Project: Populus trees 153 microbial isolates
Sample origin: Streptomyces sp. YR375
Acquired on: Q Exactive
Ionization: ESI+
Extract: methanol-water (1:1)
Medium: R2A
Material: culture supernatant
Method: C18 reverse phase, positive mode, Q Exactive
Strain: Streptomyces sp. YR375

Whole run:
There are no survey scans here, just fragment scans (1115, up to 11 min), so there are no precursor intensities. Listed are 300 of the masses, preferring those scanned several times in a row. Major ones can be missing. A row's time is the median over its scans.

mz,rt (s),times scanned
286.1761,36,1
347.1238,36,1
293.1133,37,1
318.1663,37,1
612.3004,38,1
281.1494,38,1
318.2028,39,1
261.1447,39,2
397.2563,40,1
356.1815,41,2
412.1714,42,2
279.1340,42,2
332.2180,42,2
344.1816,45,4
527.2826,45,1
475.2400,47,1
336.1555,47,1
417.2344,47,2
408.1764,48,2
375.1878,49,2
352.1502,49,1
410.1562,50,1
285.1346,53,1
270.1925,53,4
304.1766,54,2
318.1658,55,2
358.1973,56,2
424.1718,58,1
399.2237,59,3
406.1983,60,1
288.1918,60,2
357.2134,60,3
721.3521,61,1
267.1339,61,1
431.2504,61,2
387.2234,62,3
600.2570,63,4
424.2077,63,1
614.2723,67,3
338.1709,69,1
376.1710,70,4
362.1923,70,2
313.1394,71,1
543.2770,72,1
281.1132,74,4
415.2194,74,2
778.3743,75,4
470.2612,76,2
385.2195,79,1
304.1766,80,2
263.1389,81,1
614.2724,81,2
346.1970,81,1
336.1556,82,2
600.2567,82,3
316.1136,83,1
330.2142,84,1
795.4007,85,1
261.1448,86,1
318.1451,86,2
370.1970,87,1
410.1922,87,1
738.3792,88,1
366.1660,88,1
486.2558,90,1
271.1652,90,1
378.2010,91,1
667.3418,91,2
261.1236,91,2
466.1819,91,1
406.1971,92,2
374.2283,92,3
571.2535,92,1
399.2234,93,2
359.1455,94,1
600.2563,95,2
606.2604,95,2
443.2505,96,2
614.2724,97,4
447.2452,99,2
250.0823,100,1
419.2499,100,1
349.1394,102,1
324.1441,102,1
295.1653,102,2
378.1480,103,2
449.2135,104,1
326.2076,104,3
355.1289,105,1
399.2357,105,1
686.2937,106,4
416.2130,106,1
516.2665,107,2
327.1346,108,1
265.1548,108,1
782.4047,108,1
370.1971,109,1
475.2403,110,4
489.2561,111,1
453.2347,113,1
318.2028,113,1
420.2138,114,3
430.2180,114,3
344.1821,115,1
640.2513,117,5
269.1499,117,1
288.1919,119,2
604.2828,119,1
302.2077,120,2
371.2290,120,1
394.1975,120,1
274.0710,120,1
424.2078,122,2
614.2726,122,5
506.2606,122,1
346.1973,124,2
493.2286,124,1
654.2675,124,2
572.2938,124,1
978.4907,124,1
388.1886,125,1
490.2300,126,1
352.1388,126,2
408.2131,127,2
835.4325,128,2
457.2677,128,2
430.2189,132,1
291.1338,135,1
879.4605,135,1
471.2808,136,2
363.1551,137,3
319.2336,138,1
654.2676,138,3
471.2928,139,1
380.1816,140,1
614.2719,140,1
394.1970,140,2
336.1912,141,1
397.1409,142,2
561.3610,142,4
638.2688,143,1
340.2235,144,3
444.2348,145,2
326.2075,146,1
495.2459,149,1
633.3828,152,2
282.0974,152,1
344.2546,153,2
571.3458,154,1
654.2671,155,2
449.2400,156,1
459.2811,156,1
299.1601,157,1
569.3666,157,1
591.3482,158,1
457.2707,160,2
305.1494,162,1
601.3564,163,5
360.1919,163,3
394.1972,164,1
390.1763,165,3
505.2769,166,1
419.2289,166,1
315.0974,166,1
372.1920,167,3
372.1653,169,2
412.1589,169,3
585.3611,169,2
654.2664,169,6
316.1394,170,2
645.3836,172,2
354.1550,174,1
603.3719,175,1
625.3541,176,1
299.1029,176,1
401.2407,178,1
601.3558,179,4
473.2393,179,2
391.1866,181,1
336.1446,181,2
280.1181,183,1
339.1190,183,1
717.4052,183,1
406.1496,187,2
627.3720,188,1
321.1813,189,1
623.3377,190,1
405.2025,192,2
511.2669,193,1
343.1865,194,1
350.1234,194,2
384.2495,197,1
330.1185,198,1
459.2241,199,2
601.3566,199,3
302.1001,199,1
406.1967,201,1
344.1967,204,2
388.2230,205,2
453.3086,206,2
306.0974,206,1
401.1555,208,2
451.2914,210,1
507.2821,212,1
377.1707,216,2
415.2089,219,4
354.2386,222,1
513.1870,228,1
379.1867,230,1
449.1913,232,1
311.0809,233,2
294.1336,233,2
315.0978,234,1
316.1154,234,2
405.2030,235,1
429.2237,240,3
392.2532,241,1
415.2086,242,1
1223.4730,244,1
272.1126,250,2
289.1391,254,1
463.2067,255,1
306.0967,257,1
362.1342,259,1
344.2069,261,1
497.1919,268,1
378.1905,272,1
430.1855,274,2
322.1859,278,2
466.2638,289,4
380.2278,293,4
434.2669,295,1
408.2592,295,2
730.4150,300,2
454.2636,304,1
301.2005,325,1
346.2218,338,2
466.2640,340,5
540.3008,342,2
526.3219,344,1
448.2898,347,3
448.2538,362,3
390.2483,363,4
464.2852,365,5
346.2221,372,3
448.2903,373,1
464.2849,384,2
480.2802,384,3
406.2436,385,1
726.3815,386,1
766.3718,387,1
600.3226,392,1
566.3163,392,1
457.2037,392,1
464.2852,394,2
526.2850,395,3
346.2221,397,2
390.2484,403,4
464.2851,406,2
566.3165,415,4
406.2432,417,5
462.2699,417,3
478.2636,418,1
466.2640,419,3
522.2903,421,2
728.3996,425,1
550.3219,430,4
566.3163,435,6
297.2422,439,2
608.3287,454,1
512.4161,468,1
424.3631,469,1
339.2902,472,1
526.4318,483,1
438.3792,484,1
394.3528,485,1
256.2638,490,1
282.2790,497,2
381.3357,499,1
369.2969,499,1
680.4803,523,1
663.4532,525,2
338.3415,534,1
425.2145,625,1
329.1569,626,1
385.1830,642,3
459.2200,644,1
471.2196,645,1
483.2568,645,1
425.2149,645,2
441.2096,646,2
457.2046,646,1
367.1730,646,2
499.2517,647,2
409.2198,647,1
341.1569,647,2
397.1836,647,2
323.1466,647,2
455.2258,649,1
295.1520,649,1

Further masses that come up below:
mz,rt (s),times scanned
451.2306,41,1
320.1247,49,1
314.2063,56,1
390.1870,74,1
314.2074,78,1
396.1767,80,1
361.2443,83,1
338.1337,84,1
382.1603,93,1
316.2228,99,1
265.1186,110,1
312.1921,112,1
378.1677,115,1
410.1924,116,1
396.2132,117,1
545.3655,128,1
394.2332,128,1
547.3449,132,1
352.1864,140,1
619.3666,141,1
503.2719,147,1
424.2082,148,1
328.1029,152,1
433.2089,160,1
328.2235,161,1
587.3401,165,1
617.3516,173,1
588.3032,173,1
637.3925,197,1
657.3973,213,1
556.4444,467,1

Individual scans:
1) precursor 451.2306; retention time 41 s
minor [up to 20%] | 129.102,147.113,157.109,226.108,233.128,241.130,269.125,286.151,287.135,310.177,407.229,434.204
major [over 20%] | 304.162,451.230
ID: Tentatively Arg-Glu-Phe, NC(N)=NCCCC(N)C(=O)NC(CCC(=O)O)C(=O)NC(Cc1ccccc1)C(=O)O or a related isomer (C20H30N6O6, [M+H]+). Confidence 0.52.
Candidates for C20H30N6O6 [M+H]+, with the chance of each: Arg-Glu-Phe, NC(N)=NCCCC(N)C(=O)NC(CCC(=O)O)C(=O)NC(Cc1ccccc1)C(=O)O (22%); something else (78%)
Annotated peaks: 451.230: C20H31N6O6+ precursor; 434.204: C20H28N5O6+ (NH3 lost); 310.177: C15H24N3O4+; 304.162: C11H22N5O5+; 287.135: C11H19N4O5+; 286.151: C11H20N5O4+; 269.125: C11H17N4O4+; 241.130: C10H17N4O3+; 233.128: C13H17N2O2+; 226.108: C11H16NO4+; 157.109: C6H13N4O+; 147.113: C6H15N2O2+; 129.102: C6H13N2O+

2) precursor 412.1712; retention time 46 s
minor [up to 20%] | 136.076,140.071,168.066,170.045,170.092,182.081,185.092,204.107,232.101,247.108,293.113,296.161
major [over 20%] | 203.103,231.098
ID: Tentatively Thr-Glu-Tyr, CC(O)C(N)C(=O)NC(CCC(=O)O)C(=O)NC(Cc1ccc(O)cc1)C(=O)O or a related isomer (C18H25N3O8, [M+H]+). Confidence 0.52.
Candidates for C18H25N3O8 [M+H]+, with the chance of each: Thr-Glu-Tyr, CC(O)C(N)C(=O)NC(CCC(=O)O)C(=O)NC(Cc1ccc(O)cc1)C(=O)O (25%); something else (75%)
Annotated peaks: 296.161: C14H22N3O4+; 293.113: C14H17N2O5+; 247.108: C13H15N2O3+; 231.098: C9H15N2O5+; 203.103: C8H15N2O4+; 185.092: C8H13N2O3+; 182.081: C9H12NO3+; 170.045: C7H8NO4+; 168.066: C8H10NO3+; 140.071: C7H10NO2+; 136.076: C8H10NO+

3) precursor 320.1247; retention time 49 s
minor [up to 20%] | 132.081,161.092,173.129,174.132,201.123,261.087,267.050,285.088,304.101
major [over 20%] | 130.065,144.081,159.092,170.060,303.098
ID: Tentatively Tryptophyl-Aspartate, NC(Cc1c[nH]c2ccccc12)C(=O)NC(CC(=O)O)C(=O)O or a related isomer (C15H17N3O5, [M+H]+). Confidence 0.68. Class: Carboxylic acids and derivatives.
Annotated peaks: 303.098: C15H15N2O5+ (NH3 lost); 261.087: C13H13N2O4+ (C2H5NO lost); 170.060: C11H8NO+; 161.092: C6H13N2O3+; 159.092: C10H11N2+; 144.081: C10H10N+; 132.081: C9H10N+; 130.065: C9H8N+

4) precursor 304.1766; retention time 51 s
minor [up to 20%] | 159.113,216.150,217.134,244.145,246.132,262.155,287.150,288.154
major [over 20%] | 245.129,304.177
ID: [M+H]+ of C15H21N5O2; probably N=C(N)NCCCC1NC(=O)C(Cc2ccccc2)NC1=O or a near isomer. Confidence 0.74. Class: Carboxylic acids and derivatives.
Annotated peaks: 304.177: C15H22N5O2+ precursor; 287.150: C15H19N4O2+ (NH3 lost); 245.129: C14H17N2O2+ (CH5N3 lost); 244.145: C14H18N3O+ (CH4N2O lost); 217.134: C13H17N2O+ (C2H5N3O lost)

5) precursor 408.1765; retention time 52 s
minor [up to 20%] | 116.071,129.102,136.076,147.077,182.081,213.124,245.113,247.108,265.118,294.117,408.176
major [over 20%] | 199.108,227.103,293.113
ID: Tentatively Pro-Glu-Tyr, O=C(O)CCC(NC(=O)C1CCCN1)C(=O)NC(Cc1ccc(O)cc1)C(=O)O or a related isomer (C19H25N3O7, [M+H]+). Confidence 0.52.
Candidates for C19H25N3O7 [M+H]+, with the chance of each: Pro-Glu-Tyr, O=C(O)CCC(NC(=O)C1CCCN1)C(=O)NC(Cc1ccc(O)cc1)C(=O)O (30%); something else (70%)
Annotated peaks: 408.176: C19H26N3O7+ precursor; 293.113: C14H17N2O5+; 265.118: C13H17N2O4+; 247.108: C13H15N2O3+; 245.113: C10H17N2O5+; 227.103: C10H15N2O4+; 213.124: C10H17N2O3+; 199.108: C9H15N2O3+; 182.081: C9H12NO3+; 147.077: C5H11N2O3+; 136.076: C8H10NO+; 129.102: C6H13N2O+; 116.071: C5H10NO2+

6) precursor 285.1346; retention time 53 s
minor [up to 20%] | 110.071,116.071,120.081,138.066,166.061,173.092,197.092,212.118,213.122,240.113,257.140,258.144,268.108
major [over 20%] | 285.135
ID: Tentatively CYCLO(-HIS-PHE), O=C1NC(Cc2cnc[nH]2)C(=O)NC1Cc1ccccc1 or a related isomer (C15H16N4O2, [M+H]+). Confidence 0.65. Class: Carboxylic acids and derivatives.
Annotated peaks: 285.135: C15H17N4O2+ precursor; 268.108: C15H14N3O2+ (NH3 lost); 257.140: C14H17N4O+ (CO lost); 240.113: C14H14N3O+ (CH3NO lost); 212.118: C13H14N3+ (C2H3NO2 lost); 166.061: C7H8N3O2+; 138.066: C6H8N3O+; 120.081: C8H10N+; 116.071: C5H10NO2+; 110.071: C5H8N3+

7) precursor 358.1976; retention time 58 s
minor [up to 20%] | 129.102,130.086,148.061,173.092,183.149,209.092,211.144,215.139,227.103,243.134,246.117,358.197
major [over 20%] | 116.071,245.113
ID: Tentatively Ile-Pro-Glu, CCC(C)C(N)C(=O)N1CCCC1C(=O)NC(CCC(=O)O)C(=O)O or a related isomer (C16H27N3O6, [M+H]+). Confidence 0.52.
Candidates for C16H27N3O6 [M+H]+, with the chance of each: Ile-Pro-Glu, CCC(C)C(N)C(=O)N1CCCC1C(=O)NC(CCC(=O)O)C(=O)O (15%); Leu-Pro-Glu, CC(C)CC(N)C(=O)N1CCCC1C(=O)NC(CCC(=O)O)C(=O)O (10%); something else (75%)
Annotated peaks: 358.197: C16H28N3O6+ precursor; 245.113: C10H17N2O5+; 243.134: C11H19N2O4+; 227.103: C10H15N2O4+; 215.139: C10H19N2O3+; 211.144: C11H19N2O2+; 183.149: C10H19N2O+; 173.092: C7H13N2O3+; 130.086: C6H12NO2+; 129.102: C6H13N2O+; 116.071: C5H10NO2+

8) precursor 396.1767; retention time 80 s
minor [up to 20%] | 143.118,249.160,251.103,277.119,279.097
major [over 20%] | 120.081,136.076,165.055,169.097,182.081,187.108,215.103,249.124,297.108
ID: Tentatively Val-Asp-Tyr, CC(C)C(N)C(=O)NC(CC(=O)O)C(=O)NC(Cc1ccc(O)cc1)C(=O)O or a related isomer (C18H25N3O7, [M+H]+). Confidence 0.51. Class: Polypeptides.
Candidates for C18H25N3O7 [M+H]+, with the chance of each: Val-Asp-Tyr, CC(C)C(N)C(=O)NC(CC(=O)O)C(=O)NC(Cc1ccc(O)cc1)C(=O)O (18%); something else (82%)
Annotated peaks: 297.108: C13H17N2O6+ (C5H9NO lost); 279.097: C13H15N2O5+; 277.119: C14H17N2O4+; 251.103: C12H15N2O4+; 249.160: C14H21N2O2+; 249.124: C13H17N2O3+; 215.103: C9H15N2O4+; 187.108: C8H15N2O3+; 182.081: C9H12NO3+; 169.097: C8H13N2O2+; 165.055: C9H9O3+; 143.118: C7H15N2O+; 136.076: C8H10NO+; 120.081: C8H10N+

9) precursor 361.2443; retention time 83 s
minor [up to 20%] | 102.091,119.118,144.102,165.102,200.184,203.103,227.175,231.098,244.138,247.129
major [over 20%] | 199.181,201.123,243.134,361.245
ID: Likely CC(=O)N(O)CCCCCNC(=O)CCC(=O)N(O)CCCCCN (C16H32N4O5, [M+H]+). Confidence 0.73. Class: Fatty Acyls.
Candidates for C16H32N4O5 [M+H]+, with the chance of each: CC(=O)N(O)CCCCCNC(=O)CCC(=O)N(O)CCCCCN (73%); something else (27%)
Annotated peaks: 361.245: C16H33N4O5+ precursor; 247.129: C10H19N2O5+; 243.134: C11H19N2O4+ from *C(=O)CCC(=O)NCCCCCN(O)C(C)=O; 231.098: C9H15N2O5+; 227.175: C12H23N2O2+; 203.103: C8H15N2O4+; 201.123: C9H17N2O3+; 199.181: C11H23N2O+; 165.102: C9H13N2O+; 144.102: C7H14NO2+ from *CCCCCN(O)C(C)=O; 119.118: C5H15N2O+ from *N(O)CCCCCN; 102.091: C5H12NO+

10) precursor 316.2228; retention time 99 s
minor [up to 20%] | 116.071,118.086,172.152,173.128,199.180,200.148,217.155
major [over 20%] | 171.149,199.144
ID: [M+H]+ of C15H29N3O4; probably CC(C)C(N)C(=O)NC(C(=O)NC(C(=O)O)C(C)C)C(C)C or a near isomer. Confidence 0.72.
Annotated peaks: 217.155: C10H21N2O3+ (C5H9NO lost); 199.144: C10H19N2O2+; 171.149: C9H19N2O+

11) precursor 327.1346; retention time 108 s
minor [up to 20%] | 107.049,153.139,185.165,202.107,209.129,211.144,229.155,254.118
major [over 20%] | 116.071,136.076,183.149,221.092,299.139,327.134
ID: Tentatively O=C1NC(Cc2ccc(O)cc2)C(=O)NC1Cc1ccc(O)cc1 or a related isomer (C18H18N2O4, [M+H]+). Confidence 0.64.
Annotated peaks: 327.134: C18H19N2O4+ precursor; 299.139: C17H19N2O3+ (CO lost); 254.118: C16H16NO2+ (C2H3NO2 lost); 221.092: C11H13N2O3+; 136.076: C8H10NO+; 116.071: C5H10NO2+; 107.049: C7H7O+

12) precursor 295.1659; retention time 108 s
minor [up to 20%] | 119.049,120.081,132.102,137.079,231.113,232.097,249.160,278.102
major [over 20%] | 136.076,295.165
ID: [M+H]+ of H-Tyr-Leu-OH (C15H22N2O4); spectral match. CC(C)CC(NC(=O)C(N)Cc1ccc(O)cc1)C(=O)O Alternative with the same formula: H-Tyr-Ile-OH (CCC(C)C(NC(=O)C(N)Cc1ccc(O)cc1)C(=O)O). Compound class: Carboxylic acids and derivatives.
Annotated peaks: 295.165: C15H23N2O4+ precursor; 249.160: C14H21N2O2+ (CH2O2 lost); 136.076: C8H10NO+; 132.102: C6H14NO2+; 119.049: C8H7O+

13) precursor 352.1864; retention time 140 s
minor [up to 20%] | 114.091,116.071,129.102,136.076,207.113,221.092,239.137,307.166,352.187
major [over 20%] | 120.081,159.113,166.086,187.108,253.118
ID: Tentatively Val-Ser-Phe, CC(C)C(N)C(=O)NC(CO)C(=O)NC(Cc1ccccc1)C(=O)O or a related isomer (C17H25N3O5, [M+H]+). Confidence 0.62. Class: Polypeptides.
Annotated peaks: 352.187: C17H26N3O5+ precursor; 307.166: C16H23N2O4+ (CH3NO lost); 253.118: C12H17N2O4+ (C5H9NO lost); 207.113: C11H15N2O2+; 187.108: C8H15N2O3+; 166.086: C9H12NO2+; 159.113: C7H15N2O2+; 136.076: C8H10NO+; 129.102: C6H13N2O+; 120.081: C8H10N+; 116.071: C5H10NO2+

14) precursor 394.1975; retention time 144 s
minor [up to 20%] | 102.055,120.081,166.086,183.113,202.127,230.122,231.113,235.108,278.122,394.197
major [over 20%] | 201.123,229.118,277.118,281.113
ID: Glu-Val-Phe, CC(C)C(NC(=O)C(N)CCC(=O)O)C(=O)NC(Cc1ccccc1)C(=O)O or a close isomer (C19H27N3O6, [M+H]+). Confidence 0.91.
Annotated peaks: 394.197: C19H28N3O6+ precursor; 281.113: C13H17N2O5+; 277.118: C14H17N2O4+; 235.108: C12H15N2O3+; 231.113: C13H15N2O2+; 229.118: C10H17N2O4+; 201.123: C9H17N2O3+; 183.113: C9H15N2O2+; 166.086: C9H12NO2+; 120.081: C8H10N+; 102.055: C4H8NO2+

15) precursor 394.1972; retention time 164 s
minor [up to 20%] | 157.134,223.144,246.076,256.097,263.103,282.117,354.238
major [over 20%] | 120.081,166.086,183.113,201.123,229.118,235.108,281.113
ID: Tentatively Leu-Asp-Phe, CC(C)CC(N)C(=O)NC(CC(=O)O)C(=O)NC(Cc1ccccc1)C(=O)O or a related isomer (C19H27N3O6, [M+H]+). Confidence 0.51.
Annotated peaks: 281.113: C13H17N2O5+; 263.103: C13H15N2O4+; 246.076: C13H12NO4+; 235.108: C12H15N2O3+; 229.118: C10H17N2O4+; 223.144: C12H19N2O2+; 201.123: C9H17N2O3+; 183.113: C9H15N2O2+; 166.086: C9H12NO2+; 157.134: C8H17N2O+; 120.081: C8H10N+

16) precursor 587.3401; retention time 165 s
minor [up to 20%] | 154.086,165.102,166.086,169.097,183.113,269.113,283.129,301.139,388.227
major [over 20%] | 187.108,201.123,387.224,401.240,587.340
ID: Putatively desmethylenylnocardamine (C26H46N6O9, [M+H]+): O=C1CCC(=O)N(O)CCCCCNC(=O)CCC(=O)N(O)CCCCNC(=O)CCC(=O)N(O)CCCCCN1.
Annotated peaks: 587.340: C26H47N6O9+ precursor; 401.240: C18H33N4O6+; 387.224: C17H31N4O6+; 301.139: C13H21N2O6+; 283.129: C13H19N2O5+; 269.113: C12H17N2O5+; 201.123: C9H17N2O3+; 187.108: C8H15N2O3+; 183.113: C9H15N2O2+; 169.097: C8H13N2O2+; 166.086: C9H12NO2+; 165.102: C9H13N2O+; 154.086: C8H12NO2+

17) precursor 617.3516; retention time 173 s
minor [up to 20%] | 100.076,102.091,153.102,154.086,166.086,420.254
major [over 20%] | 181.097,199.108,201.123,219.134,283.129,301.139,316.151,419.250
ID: Tentatively O=C1CCC(=O)N(O)CCCCCNC(=O)CCC(=O)N(O)CCCCCN(O)C(=O)CCC(=O)N(O)CCCCCN1 or a related isomer (C27H48N6O10, [M+H]+). Confidence 0.52.
Annotated peaks: 419.250: C18H35N4O7+; 316.151: C13H22N3O6+; 301.139: C13H21N2O6+; 283.129: C13H19N2O5+; 219.134: C9H19N2O4+; 201.123: C9H17N2O3+; 199.108: C9H15N2O3+; 181.097: C9H13N2O2+; 166.086: C9H12NO2+; 154.086: C8H12NO2+; 153.102: C8H13N2O+; 102.091: C5H12NO+; 100.076: C5H10NO+

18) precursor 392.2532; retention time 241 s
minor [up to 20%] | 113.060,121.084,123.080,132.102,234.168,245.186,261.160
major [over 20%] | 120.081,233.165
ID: Tentatively Phe-Leu-Leu, CC(C)CC(NC(=O)C(CC(C)C)NC(=O)C(N)Cc1ccccc1)C(=O)O or a related isomer (C21H33N3O4, [M+H]+). Confidence 0.53.
Candidates for C21H33N3O4 [M+H]+, with the chance of each: Phe-Leu-Leu, CC(C)CC(NC(=O)C(CC(C)C)NC(=O)C(N)Cc1ccccc1)C(=O)O (34%); Phe-Leu-Ile, CCC(C)C(NC(=O)C(CC(C)C)NC(=O)C(N)Cc1ccccc1)C(=O)O (14%); Phe-Ile-Leu, CCC(C)C(NC(=O)C(N)Cc1ccccc1)C(=O)NC(CC(C)C)C(=O)O (8%); Phe-Ile-Ile, CCC(C)C(NC(=O)C(NC(=O)C(N)Cc1ccccc1)C(C)CC)C(=O)O (5%); something else (39%)
Annotated peaks: 261.160: C15H21N2O2+; 245.186: C12H25N2O3+; 233.165: C14H21N2O+; 120.081: C8H10N+

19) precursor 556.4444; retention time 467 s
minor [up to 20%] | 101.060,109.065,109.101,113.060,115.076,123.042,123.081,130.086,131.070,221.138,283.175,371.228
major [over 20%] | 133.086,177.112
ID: Tentatively Octaethylene glycol monododecyl ether, CCCCCCCCCCCCOCCOCCOCCOCCOCCOCCOCCOCCO or a related isomer (C28H58O9, [M+NH4]+). Confidence 0.64. Class: Organooxygen compounds.
Annotated peaks: 371.228: C16H35O9+; 283.175: C12H27O7+; 221.138: C10H21O5+; 177.112: C8H17O4+; 133.086: C6H13O3+; 131.070: C6H11O3+; 123.081: C8H11O+; 115.076: C6H11O2+; 113.060: C6H9O2+; 109.065: C7H9O+; 101.060: C5H9O2+

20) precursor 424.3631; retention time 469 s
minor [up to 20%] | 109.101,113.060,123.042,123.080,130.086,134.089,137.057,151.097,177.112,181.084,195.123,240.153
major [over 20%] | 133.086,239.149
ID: [M+NH4]+ of C22H46O6; probably Laureth-5, CCCCCCCCCCCCOCCOCCOCCOCCOCCO or a near isomer. Confidence 0.78.
Candidates for C22H46O6 [M+NH4]+, with the chance of each: Laureth-5, CCCCCCCCCCCCOCCOCCOCCOCCOCCO (43%); CCCCCCCCCCC(C)OCCOCCOCCOCCOCCO (17%); CCCCCCCCCC(CC)OCCOCCOCCOCCOCCO (4%); CCCCCCCC(CCCC)OCCOCCOCCOCCOCCO (3%); something else (33%)
Annotated peaks: 239.149: C10H23O6+; 195.123: C8H19O5+; 151.097: C6H15O4+; 123.080: C8H11O+

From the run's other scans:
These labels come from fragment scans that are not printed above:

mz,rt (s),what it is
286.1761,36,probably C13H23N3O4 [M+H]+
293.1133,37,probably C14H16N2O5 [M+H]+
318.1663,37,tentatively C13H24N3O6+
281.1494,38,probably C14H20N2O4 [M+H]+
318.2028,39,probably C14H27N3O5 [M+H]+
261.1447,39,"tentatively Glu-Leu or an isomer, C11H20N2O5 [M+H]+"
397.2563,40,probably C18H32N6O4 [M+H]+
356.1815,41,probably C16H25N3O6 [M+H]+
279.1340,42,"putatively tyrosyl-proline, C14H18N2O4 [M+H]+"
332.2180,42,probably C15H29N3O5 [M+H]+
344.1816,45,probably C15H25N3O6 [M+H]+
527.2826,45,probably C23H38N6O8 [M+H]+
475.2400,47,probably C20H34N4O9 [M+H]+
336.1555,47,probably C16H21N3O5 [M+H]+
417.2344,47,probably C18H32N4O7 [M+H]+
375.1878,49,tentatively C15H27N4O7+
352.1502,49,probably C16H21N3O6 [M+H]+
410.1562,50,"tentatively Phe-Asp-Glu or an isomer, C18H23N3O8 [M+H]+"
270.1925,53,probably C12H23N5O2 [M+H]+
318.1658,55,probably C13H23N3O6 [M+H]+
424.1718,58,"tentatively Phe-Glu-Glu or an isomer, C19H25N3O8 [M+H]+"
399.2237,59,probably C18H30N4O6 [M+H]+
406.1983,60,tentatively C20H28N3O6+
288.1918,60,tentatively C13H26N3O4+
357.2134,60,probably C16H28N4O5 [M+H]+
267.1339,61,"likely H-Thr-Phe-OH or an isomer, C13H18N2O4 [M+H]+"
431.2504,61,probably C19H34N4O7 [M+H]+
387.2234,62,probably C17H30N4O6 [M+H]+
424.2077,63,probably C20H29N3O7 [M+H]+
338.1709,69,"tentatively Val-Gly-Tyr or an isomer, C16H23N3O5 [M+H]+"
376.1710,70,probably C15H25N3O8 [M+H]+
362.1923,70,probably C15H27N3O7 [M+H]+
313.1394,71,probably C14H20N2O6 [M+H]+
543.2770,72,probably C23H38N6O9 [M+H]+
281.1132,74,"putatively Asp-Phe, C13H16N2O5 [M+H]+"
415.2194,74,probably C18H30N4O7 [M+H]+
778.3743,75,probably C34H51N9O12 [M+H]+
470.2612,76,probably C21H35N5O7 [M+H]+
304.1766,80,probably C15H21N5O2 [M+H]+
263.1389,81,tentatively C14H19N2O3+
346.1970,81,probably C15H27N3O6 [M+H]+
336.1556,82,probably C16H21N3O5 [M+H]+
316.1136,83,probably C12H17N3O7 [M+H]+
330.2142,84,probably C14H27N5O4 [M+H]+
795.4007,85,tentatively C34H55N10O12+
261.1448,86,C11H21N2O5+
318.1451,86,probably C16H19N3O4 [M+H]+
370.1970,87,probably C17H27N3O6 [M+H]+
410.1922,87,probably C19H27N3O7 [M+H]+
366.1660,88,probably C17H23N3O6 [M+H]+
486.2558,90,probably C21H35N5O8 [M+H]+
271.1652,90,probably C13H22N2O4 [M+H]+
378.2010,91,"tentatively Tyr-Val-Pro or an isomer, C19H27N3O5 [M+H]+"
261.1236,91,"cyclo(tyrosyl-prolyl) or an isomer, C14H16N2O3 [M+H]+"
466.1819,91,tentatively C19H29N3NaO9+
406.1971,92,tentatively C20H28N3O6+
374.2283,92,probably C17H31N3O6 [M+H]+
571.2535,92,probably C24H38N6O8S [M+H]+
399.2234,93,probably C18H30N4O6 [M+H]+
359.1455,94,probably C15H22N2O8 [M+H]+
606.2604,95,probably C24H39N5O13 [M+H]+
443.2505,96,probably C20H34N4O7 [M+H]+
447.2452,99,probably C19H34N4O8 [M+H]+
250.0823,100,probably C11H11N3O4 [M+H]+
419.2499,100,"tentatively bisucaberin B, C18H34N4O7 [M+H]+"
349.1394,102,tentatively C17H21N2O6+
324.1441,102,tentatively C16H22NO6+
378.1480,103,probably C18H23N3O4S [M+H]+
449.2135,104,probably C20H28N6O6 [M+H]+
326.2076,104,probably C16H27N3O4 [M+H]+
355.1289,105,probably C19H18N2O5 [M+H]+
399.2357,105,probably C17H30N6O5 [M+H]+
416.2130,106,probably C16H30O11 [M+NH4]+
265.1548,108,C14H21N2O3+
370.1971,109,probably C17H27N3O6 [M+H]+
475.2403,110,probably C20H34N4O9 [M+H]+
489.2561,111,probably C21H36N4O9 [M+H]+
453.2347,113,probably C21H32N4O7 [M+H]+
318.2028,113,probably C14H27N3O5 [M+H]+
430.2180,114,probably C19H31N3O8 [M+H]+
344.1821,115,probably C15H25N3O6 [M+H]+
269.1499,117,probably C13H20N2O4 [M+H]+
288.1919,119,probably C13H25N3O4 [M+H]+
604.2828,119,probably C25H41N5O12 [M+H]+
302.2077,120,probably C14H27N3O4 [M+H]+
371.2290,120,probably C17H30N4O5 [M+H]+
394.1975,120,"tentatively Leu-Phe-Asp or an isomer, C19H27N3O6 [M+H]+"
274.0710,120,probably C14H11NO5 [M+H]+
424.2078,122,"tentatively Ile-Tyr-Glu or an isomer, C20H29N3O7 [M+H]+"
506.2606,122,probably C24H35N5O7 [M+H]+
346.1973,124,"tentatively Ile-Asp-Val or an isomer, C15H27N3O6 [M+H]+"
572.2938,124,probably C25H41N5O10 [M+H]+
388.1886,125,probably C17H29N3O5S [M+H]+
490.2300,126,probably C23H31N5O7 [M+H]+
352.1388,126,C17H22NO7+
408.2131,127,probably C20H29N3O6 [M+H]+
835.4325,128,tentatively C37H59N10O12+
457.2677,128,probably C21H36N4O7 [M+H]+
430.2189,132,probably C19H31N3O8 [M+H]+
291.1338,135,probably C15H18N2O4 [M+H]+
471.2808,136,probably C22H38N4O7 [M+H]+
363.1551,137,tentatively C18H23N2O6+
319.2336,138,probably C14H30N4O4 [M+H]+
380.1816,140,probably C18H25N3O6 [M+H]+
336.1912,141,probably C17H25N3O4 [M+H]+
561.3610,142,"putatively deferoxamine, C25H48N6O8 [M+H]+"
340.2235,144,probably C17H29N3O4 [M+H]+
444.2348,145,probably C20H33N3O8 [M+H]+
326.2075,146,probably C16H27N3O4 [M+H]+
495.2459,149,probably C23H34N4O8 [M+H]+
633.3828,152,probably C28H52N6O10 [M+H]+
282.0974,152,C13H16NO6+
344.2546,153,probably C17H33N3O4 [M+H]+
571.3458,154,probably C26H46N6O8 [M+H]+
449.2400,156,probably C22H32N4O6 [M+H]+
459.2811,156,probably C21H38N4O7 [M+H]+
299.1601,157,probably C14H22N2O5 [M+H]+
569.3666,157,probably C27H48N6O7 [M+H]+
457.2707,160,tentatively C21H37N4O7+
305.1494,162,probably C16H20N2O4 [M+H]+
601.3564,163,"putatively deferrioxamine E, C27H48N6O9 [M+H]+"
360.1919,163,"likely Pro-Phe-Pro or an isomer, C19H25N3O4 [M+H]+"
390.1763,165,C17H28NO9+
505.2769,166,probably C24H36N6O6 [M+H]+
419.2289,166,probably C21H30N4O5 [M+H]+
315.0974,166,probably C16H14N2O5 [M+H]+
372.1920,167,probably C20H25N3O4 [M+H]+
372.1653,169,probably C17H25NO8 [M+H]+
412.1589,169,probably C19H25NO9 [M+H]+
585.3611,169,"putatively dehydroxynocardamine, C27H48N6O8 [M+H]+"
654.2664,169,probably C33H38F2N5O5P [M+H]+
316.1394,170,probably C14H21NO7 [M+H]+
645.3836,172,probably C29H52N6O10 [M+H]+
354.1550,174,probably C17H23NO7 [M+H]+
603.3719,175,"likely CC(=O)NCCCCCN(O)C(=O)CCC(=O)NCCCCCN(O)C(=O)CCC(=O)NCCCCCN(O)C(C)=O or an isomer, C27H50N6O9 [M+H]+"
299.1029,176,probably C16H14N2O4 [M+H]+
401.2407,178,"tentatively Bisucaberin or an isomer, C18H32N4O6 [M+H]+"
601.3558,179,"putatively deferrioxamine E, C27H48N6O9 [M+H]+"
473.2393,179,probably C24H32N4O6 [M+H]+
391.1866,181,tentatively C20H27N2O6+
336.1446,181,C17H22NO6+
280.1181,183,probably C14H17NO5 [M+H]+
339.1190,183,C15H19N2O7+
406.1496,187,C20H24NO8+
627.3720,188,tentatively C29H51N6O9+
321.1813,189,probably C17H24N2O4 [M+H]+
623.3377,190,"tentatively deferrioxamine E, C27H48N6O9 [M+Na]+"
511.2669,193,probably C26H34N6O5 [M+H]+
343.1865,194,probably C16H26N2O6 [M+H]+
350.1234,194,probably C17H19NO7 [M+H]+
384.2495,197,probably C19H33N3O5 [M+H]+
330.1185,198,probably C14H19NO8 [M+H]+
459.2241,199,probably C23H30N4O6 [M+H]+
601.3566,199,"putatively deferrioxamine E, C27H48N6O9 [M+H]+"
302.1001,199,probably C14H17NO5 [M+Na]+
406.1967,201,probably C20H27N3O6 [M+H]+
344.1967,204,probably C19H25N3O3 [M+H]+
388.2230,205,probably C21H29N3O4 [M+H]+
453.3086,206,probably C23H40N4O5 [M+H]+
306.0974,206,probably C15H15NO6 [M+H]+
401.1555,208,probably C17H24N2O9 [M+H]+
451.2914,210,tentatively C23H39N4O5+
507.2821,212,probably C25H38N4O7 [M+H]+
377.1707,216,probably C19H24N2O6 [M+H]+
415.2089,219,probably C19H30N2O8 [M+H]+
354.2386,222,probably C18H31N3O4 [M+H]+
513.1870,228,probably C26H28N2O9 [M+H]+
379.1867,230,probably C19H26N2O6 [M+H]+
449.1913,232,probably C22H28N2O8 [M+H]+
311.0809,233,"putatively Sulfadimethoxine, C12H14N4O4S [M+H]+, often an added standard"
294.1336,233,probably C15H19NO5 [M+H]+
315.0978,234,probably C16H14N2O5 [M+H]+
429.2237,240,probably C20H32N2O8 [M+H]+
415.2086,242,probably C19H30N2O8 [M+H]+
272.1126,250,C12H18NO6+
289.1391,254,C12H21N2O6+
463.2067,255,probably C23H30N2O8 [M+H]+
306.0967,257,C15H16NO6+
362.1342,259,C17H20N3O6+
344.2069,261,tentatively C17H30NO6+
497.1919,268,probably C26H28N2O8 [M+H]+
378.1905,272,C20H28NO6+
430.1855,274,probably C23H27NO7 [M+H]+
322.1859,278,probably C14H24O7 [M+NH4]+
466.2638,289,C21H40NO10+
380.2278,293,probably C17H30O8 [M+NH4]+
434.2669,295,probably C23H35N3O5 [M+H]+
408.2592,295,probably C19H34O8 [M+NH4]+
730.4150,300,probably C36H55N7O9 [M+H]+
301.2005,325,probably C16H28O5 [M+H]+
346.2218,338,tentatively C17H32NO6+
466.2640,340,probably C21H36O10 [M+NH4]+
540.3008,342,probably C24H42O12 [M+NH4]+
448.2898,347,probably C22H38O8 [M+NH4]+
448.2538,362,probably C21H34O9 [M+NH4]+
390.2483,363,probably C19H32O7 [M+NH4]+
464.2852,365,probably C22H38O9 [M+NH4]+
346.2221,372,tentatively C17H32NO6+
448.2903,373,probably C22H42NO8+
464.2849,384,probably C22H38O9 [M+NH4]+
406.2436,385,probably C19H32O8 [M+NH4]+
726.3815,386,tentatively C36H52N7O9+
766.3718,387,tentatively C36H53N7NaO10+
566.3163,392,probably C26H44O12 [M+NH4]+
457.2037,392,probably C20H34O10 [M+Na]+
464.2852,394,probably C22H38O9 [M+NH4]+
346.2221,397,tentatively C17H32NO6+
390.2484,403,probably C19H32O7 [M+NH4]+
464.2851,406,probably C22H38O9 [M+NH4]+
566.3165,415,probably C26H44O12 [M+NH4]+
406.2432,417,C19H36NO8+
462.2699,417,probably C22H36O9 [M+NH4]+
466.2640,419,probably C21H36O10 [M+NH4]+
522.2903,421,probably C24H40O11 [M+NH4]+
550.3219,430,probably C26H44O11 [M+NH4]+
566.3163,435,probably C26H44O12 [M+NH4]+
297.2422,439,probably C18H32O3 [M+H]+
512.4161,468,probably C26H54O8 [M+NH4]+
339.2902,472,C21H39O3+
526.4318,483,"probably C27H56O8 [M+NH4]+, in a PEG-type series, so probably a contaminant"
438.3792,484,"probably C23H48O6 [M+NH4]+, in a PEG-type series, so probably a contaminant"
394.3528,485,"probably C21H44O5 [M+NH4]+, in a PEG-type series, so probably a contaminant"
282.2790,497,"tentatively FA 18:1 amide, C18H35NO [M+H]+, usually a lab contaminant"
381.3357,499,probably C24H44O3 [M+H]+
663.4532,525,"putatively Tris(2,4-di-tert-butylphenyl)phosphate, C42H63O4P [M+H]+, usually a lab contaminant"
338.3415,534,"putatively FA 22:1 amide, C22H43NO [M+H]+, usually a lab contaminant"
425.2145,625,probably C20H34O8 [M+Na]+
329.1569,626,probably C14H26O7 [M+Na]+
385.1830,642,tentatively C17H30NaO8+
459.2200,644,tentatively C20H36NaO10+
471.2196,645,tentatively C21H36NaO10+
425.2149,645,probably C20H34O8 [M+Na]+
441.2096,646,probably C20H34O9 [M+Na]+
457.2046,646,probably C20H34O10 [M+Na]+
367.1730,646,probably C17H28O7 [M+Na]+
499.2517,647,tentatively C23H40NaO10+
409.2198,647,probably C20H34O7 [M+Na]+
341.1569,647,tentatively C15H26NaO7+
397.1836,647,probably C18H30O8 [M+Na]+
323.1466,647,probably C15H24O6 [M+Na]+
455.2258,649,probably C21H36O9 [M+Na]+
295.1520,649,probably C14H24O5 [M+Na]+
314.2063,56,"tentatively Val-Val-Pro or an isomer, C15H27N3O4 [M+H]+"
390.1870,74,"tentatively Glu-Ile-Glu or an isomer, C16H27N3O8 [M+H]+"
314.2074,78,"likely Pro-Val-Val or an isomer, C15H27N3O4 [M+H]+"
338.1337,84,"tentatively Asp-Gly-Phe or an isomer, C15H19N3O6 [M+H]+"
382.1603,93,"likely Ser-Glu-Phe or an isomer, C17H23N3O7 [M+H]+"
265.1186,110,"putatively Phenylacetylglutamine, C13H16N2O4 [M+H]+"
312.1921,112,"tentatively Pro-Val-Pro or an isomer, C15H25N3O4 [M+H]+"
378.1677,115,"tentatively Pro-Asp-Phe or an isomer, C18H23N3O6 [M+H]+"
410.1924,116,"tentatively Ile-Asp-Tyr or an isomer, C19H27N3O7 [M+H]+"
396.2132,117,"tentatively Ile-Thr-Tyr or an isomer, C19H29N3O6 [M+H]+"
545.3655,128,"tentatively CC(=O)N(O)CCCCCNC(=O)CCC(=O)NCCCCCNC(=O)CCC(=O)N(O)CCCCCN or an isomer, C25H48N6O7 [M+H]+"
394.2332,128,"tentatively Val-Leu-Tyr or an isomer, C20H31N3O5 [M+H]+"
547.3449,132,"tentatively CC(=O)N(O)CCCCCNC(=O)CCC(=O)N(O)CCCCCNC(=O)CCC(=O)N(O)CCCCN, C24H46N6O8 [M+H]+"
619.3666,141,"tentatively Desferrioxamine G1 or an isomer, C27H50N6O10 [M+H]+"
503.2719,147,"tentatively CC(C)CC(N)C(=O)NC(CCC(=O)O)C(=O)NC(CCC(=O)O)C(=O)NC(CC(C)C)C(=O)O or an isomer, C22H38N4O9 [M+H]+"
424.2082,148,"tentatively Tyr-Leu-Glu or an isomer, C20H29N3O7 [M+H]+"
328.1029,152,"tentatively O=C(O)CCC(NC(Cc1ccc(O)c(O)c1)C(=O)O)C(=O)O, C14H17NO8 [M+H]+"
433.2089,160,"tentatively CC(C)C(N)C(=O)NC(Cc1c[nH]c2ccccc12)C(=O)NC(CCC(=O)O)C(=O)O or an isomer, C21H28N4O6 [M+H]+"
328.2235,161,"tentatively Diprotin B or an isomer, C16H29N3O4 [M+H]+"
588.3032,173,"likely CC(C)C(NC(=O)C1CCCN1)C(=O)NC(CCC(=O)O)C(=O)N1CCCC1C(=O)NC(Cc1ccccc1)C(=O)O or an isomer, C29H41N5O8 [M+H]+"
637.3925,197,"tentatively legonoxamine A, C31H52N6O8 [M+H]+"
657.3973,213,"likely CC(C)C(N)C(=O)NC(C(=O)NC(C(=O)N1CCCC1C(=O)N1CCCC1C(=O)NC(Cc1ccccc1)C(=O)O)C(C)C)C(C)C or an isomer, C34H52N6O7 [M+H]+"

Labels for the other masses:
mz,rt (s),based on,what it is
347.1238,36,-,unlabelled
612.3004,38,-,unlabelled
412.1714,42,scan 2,"tentatively Thr-Glu-Tyr or an isomer, C18H25N3O8 [M+H]+"
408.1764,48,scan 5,"tentatively Pro-Glu-Tyr or an isomer, C19H25N3O7 [M+H]+"
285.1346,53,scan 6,"tentatively CYCLO(-HIS-PHE) or an isomer, C15H16N4O2 [M+H]+"
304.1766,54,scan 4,"likely N=C(N)NCCCC1NC(=O)C(Cc2ccccc2)NC1=O or an isomer, C15H21N5O2 [M+H]+"
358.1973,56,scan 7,"tentatively Ile-Pro-Glu or an isomer, C16H27N3O6 [M+H]+"
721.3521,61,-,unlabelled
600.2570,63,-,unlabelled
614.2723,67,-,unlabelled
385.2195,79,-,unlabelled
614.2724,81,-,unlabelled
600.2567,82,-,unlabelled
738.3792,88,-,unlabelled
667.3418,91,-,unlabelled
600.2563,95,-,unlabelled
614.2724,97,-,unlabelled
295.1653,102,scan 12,"putatively H-Tyr-Leu-OH or an isomer, C15H22N2O4 [M+H]+"
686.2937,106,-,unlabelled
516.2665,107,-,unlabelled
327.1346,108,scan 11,"tentatively O=C1NC(Cc2ccc(O)cc2)C(=O)NC1Cc1ccc(O)cc1 or an isomer, C18H18N2O4 [M+H]+"
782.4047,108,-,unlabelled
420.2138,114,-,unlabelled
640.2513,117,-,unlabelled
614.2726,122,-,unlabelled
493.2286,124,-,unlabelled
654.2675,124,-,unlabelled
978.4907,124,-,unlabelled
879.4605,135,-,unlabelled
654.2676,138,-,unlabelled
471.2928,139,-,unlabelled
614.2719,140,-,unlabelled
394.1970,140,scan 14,"Glu-Val-Phe or an isomer, C19H27N3O6 [M+H]+"
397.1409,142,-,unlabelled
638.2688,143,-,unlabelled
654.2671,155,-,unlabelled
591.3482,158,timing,probably [M+Na]+ of the molecule that gives 569.3666 (C27H48N6O7)
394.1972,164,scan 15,"tentatively Leu-Asp-Phe or an isomer, C19H27N3O6 [M+H]+"
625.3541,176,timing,probably [M+Na]+ of the molecule that gives 603.3719 (C27H50N6O9)
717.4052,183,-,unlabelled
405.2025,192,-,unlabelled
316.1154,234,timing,probably [M+Na]+ of the molecule that gives 294.1336 (C15H19NO5)
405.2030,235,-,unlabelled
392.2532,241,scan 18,"tentatively Phe-Leu-Leu or an isomer, C21H33N3O4 [M+H]+"
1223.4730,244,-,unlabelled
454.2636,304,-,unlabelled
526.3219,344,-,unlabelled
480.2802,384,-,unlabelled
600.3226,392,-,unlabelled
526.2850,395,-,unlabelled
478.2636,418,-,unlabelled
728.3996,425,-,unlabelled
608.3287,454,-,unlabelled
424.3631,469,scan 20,"likely Laureth-5 or an isomer, C22H46O6 [M+NH4]+, usually a lab contaminant"
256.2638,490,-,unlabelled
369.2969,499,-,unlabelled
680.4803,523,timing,"probably [M+NH4]+ of the molecule that gives 663.4532 (putatively Tris(2,4-di-tert-butylphenyl)phosphate), usually a lab contaminant"
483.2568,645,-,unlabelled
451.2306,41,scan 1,"tentatively Arg-Glu-Phe or an isomer, C20H30N6O6 [M+H]+"
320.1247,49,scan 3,"tentatively Tryptophyl-Aspartate or an isomer, C15H17N3O5 [M+H]+"
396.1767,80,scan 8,"tentatively Val-Asp-Tyr or an isomer, C18H25N3O7 [M+H]+"
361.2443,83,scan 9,"likely CC(=O)N(O)CCCCCNC(=O)CCC(=O)N(O)CCCCCN, C16H32N4O5 [M+H]+"
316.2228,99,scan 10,"likely CC(C)C(N)C(=O)NC(C(=O)NC(C(=O)O)C(C)C)C(C)C or an isomer, C15H29N3O4 [M+H]+"
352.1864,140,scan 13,"tentatively Val-Ser-Phe or an isomer, C17H25N3O5 [M+H]+"
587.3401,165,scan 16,"putatively desmethylenylnocardamine, C26H46N6O9 [M+H]+"
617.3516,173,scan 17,"tentatively O=C1CCC(=O)N(O)CCCCCNC(=O)CCC(=O)N(O)CCCCCN(O)C(=O)CCC(=O)N(O)CCCCCN1 or an isomer, C27H48N6O10 [M+H]+"
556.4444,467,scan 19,"tentatively Octaethylene glycol monododecyl ether or an isomer, C28H58O9 [M+NH4]+, usually a lab contaminant"

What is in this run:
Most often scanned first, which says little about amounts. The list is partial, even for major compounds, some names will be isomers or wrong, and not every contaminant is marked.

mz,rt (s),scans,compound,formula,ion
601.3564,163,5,putatively deferrioxamine E,C27H48N6O9,[M+H]+
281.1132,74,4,putatively Asp-Phe,C13H16N2O5,[M+H]+
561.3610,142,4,putatively deferoxamine,C25H48N6O8,[M+H]+
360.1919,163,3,likely Pro-Phe-Pro or an isomer,C19H25N3O4,[M+H]+
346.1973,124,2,tentatively Ile-Asp-Val or an isomer,C15H27N3O6,[M+H]+
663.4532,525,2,"putatively Tris(2,4-di-tert-butylphenyl)phosphate, usually a lab contaminant",C42H63O4P,[M+H]+
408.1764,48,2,tentatively Pro-Glu-Tyr or an isomer,C19H25N3O7,[M+H]+
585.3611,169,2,putatively dehydroxynocardamine,C27H48N6O8,[M+H]+
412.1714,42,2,tentatively Thr-Glu-Tyr or an isomer,C18H25N3O8,[M+H]+
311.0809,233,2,"putatively Sulfadimethoxine, often an added standard",C12H14N4O4S,[M+H]+
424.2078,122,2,tentatively Ile-Tyr-Glu or an isomer,C20H29N3O7,[M+H]+
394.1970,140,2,Glu-Val-Phe or an isomer,C19H27N3O6,[M+H]+
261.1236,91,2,cyclo(tyrosyl-prolyl) or an isomer,C14H16N2O3,[M+H]+
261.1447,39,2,tentatively Glu-Leu or an isomer,C11H20N2O5,[M+H]+
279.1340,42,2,putatively tyrosyl-proline,C14H18N2O4,[M+H]+
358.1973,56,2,tentatively Ile-Pro-Glu or an isomer,C16H27N3O6,[M+H]+
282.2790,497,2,"tentatively FA 18:1 amide, usually a lab contaminant",C18H35NO,[M+H]+
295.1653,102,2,putatively H-Tyr-Leu-OH or an isomer,C15H22N2O4,[M+H]+
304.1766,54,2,likely N=C(N)NCCCC1NC(=O)C(Cc2ccccc2)NC1=O or an isomer,C15H21N5O2,[M+H]+
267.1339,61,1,likely H-Thr-Phe-OH or an isomer,C13H18N2O4,[M+H]+
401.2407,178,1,tentatively Bisucaberin or an isomer,C18H32N4O6,[M+H]+
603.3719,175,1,likely CC(=O)NCCCCCN(O)C(=O)CCC(=O)NCCCCCN(O)C(=O)CCC(=O)NCCCCCN(O)C(C)=O or an isomer,C27H50N6O9,[M+H]+
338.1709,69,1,tentatively Val-Gly-Tyr or an isomer,C16H23N3O5,[M+H]+
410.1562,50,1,tentatively Phe-Asp-Glu or an isomer,C18H23N3O8,[M+H]+
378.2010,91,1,tentatively Tyr-Val-Pro or an isomer,C19H27N3O5,[M+H]+
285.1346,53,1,tentatively CYCLO(-HIS-PHE) or an isomer,C15H16N4O2,[M+H]+
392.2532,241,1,tentatively Phe-Leu-Leu or an isomer,C21H33N3O4,[M+H]+
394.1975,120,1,tentatively Leu-Phe-Asp or an isomer,C19H27N3O6,[M+H]+
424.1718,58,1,tentatively Phe-Glu-Glu or an isomer,C19H25N3O8,[M+H]+
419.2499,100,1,tentatively bisucaberin B,C18H34N4O7,[M+H]+
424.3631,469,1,"likely Laureth-5 or an isomer, usually a lab contaminant",C22H46O6,[M+NH4]+
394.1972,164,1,tentatively Leu-Asp-Phe or an isomer,C19H27N3O6,[M+H]+
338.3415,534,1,"putatively FA 22:1 amide, usually a lab contaminant",C22H43NO,[M+H]+
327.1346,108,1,tentatively O=C1NC(Cc2ccc(O)cc2)C(=O)NC1Cc1ccc(O)cc1 or an isomer,C18H18N2O4,[M+H]+
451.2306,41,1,tentatively Arg-Glu-Phe or an isomer,C20H30N6O6,[M+H]+
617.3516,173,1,tentatively O=C1CCC(=O)N(O)CCCCCNC(=O)CCC(=O)N(O)CCCCCN(O)C(=O)CCC(=O)N(O)CCCCCN1 or an isomer,C27H48N6O10,[M+H]+
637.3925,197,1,tentatively legonoxamine A,C31H52N6O8,[M+H]+
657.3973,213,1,likely CC(C)C(N)C(=O)NC(C(=O)NC(C(=O)N1CCCC1C(=O)N1CCCC1C(=O)NC(Cc1ccccc1)C(=O)O)C(C)C)C(C)C or an isomer,C34H52N6O7,[M+H]+
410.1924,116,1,tentatively Ile-Asp-Tyr or an isomer,C19H27N3O7,[M+H]+
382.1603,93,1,likely Ser-Glu-Phe or an isomer,C17H23N3O7,[M+H]+
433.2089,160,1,tentatively CC(C)C(N)C(=O)NC(Cc1c[nH]c2ccccc12)C(=O)NC(CCC(=O)O)C(=O)O or an isomer,C21H28N4O6,[M+H]+
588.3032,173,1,likely CC(C)C(NC(=O)C1CCCN1)C(=O)NC(CCC(=O)O)C(=O)N1CCCC1C(=O)NC(Cc1ccccc1)C(=O)O or an isomer,C29H41N5O8,[M+H]+
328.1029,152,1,tentatively O=C(O)CCC(NC(Cc1ccc(O)c(O)c1)C(=O)O)C(=O)O,C14H17NO8,[M+H]+
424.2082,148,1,tentatively Tyr-Leu-Glu or an isomer,C20H29N3O7,[M+H]+
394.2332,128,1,tentatively Val-Leu-Tyr or an isomer,C20H31N3O5,[M+H]+
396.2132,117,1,tentatively Ile-Thr-Tyr or an isomer,C19H29N3O6,[M+H]+
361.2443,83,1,likely CC(=O)N(O)CCCCCNC(=O)CCC(=O)N(O)CCCCCN,C16H32N4O5,[M+H]+
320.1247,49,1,tentatively Tryptophyl-Aspartate or an isomer,C15H17N3O5,[M+H]+
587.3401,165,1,putatively desmethylenylnocardamine,C26H46N6O9,[M+H]+
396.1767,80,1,tentatively Val-Asp-Tyr or an isomer,C18H25N3O7,[M+H]+
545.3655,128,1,tentatively CC(=O)N(O)CCCCCNC(=O)CCC(=O)NCCCCCNC(=O)CCC(=O)N(O)CCCCCN or an isomer,C25H48N6O7,[M+H]+
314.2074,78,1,likely Pro-Val-Val or an isomer,C15H27N3O4,[M+H]+
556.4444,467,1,"tentatively Octaethylene glycol monododecyl ether or an isomer, usually a lab contaminant",C28H58O9,[M+NH4]+
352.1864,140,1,tentatively Val-Ser-Phe or an isomer,C17H25N3O5,[M+H]+
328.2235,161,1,tentatively Diprotin B or an isomer,C16H29N3O4,[M+H]+
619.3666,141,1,tentatively Desferrioxamine G1 or an isomer,C27H50N6O10,[M+H]+
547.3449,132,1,tentatively CC(=O)N(O)CCCCCNC(=O)CCC(=O)N(O)CCCCCNC(=O)CCC(=O)N(O)CCCCN,C24H46N6O8,[M+H]+
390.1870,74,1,tentatively Glu-Ile-Glu or an isomer,C16H27N3O8,[M+H]+
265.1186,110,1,putatively Phenylacetylglutamine,C13H16N2O4,[M+H]+
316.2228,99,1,likely CC(C)C(N)C(=O)NC(C(=O)NC(C(=O)O)C(C)C)C(C)C or an isomer,C15H29N3O4,[M+H]+
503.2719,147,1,tentatively CC(C)CC(N)C(=O)NC(CCC(=O)O)C(=O)NC(CCC(=O)O)C(=O)NC(CC(C)C)C(=O)O or an isomer,C22H38N4O9,[M+H]+
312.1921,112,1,tentatively Pro-Val-Pro or an isomer,C15H25N3O4,[M+H]+
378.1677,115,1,tentatively Pro-Asp-Phe or an isomer,C18H23N3O6,[M+H]+
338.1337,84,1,tentatively Asp-Gly-Phe or an isomer,C15H19N3O6,[M+H]+
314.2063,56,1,tentatively Val-Val-Pro or an isomer,C15H27N3O4,[M+H]+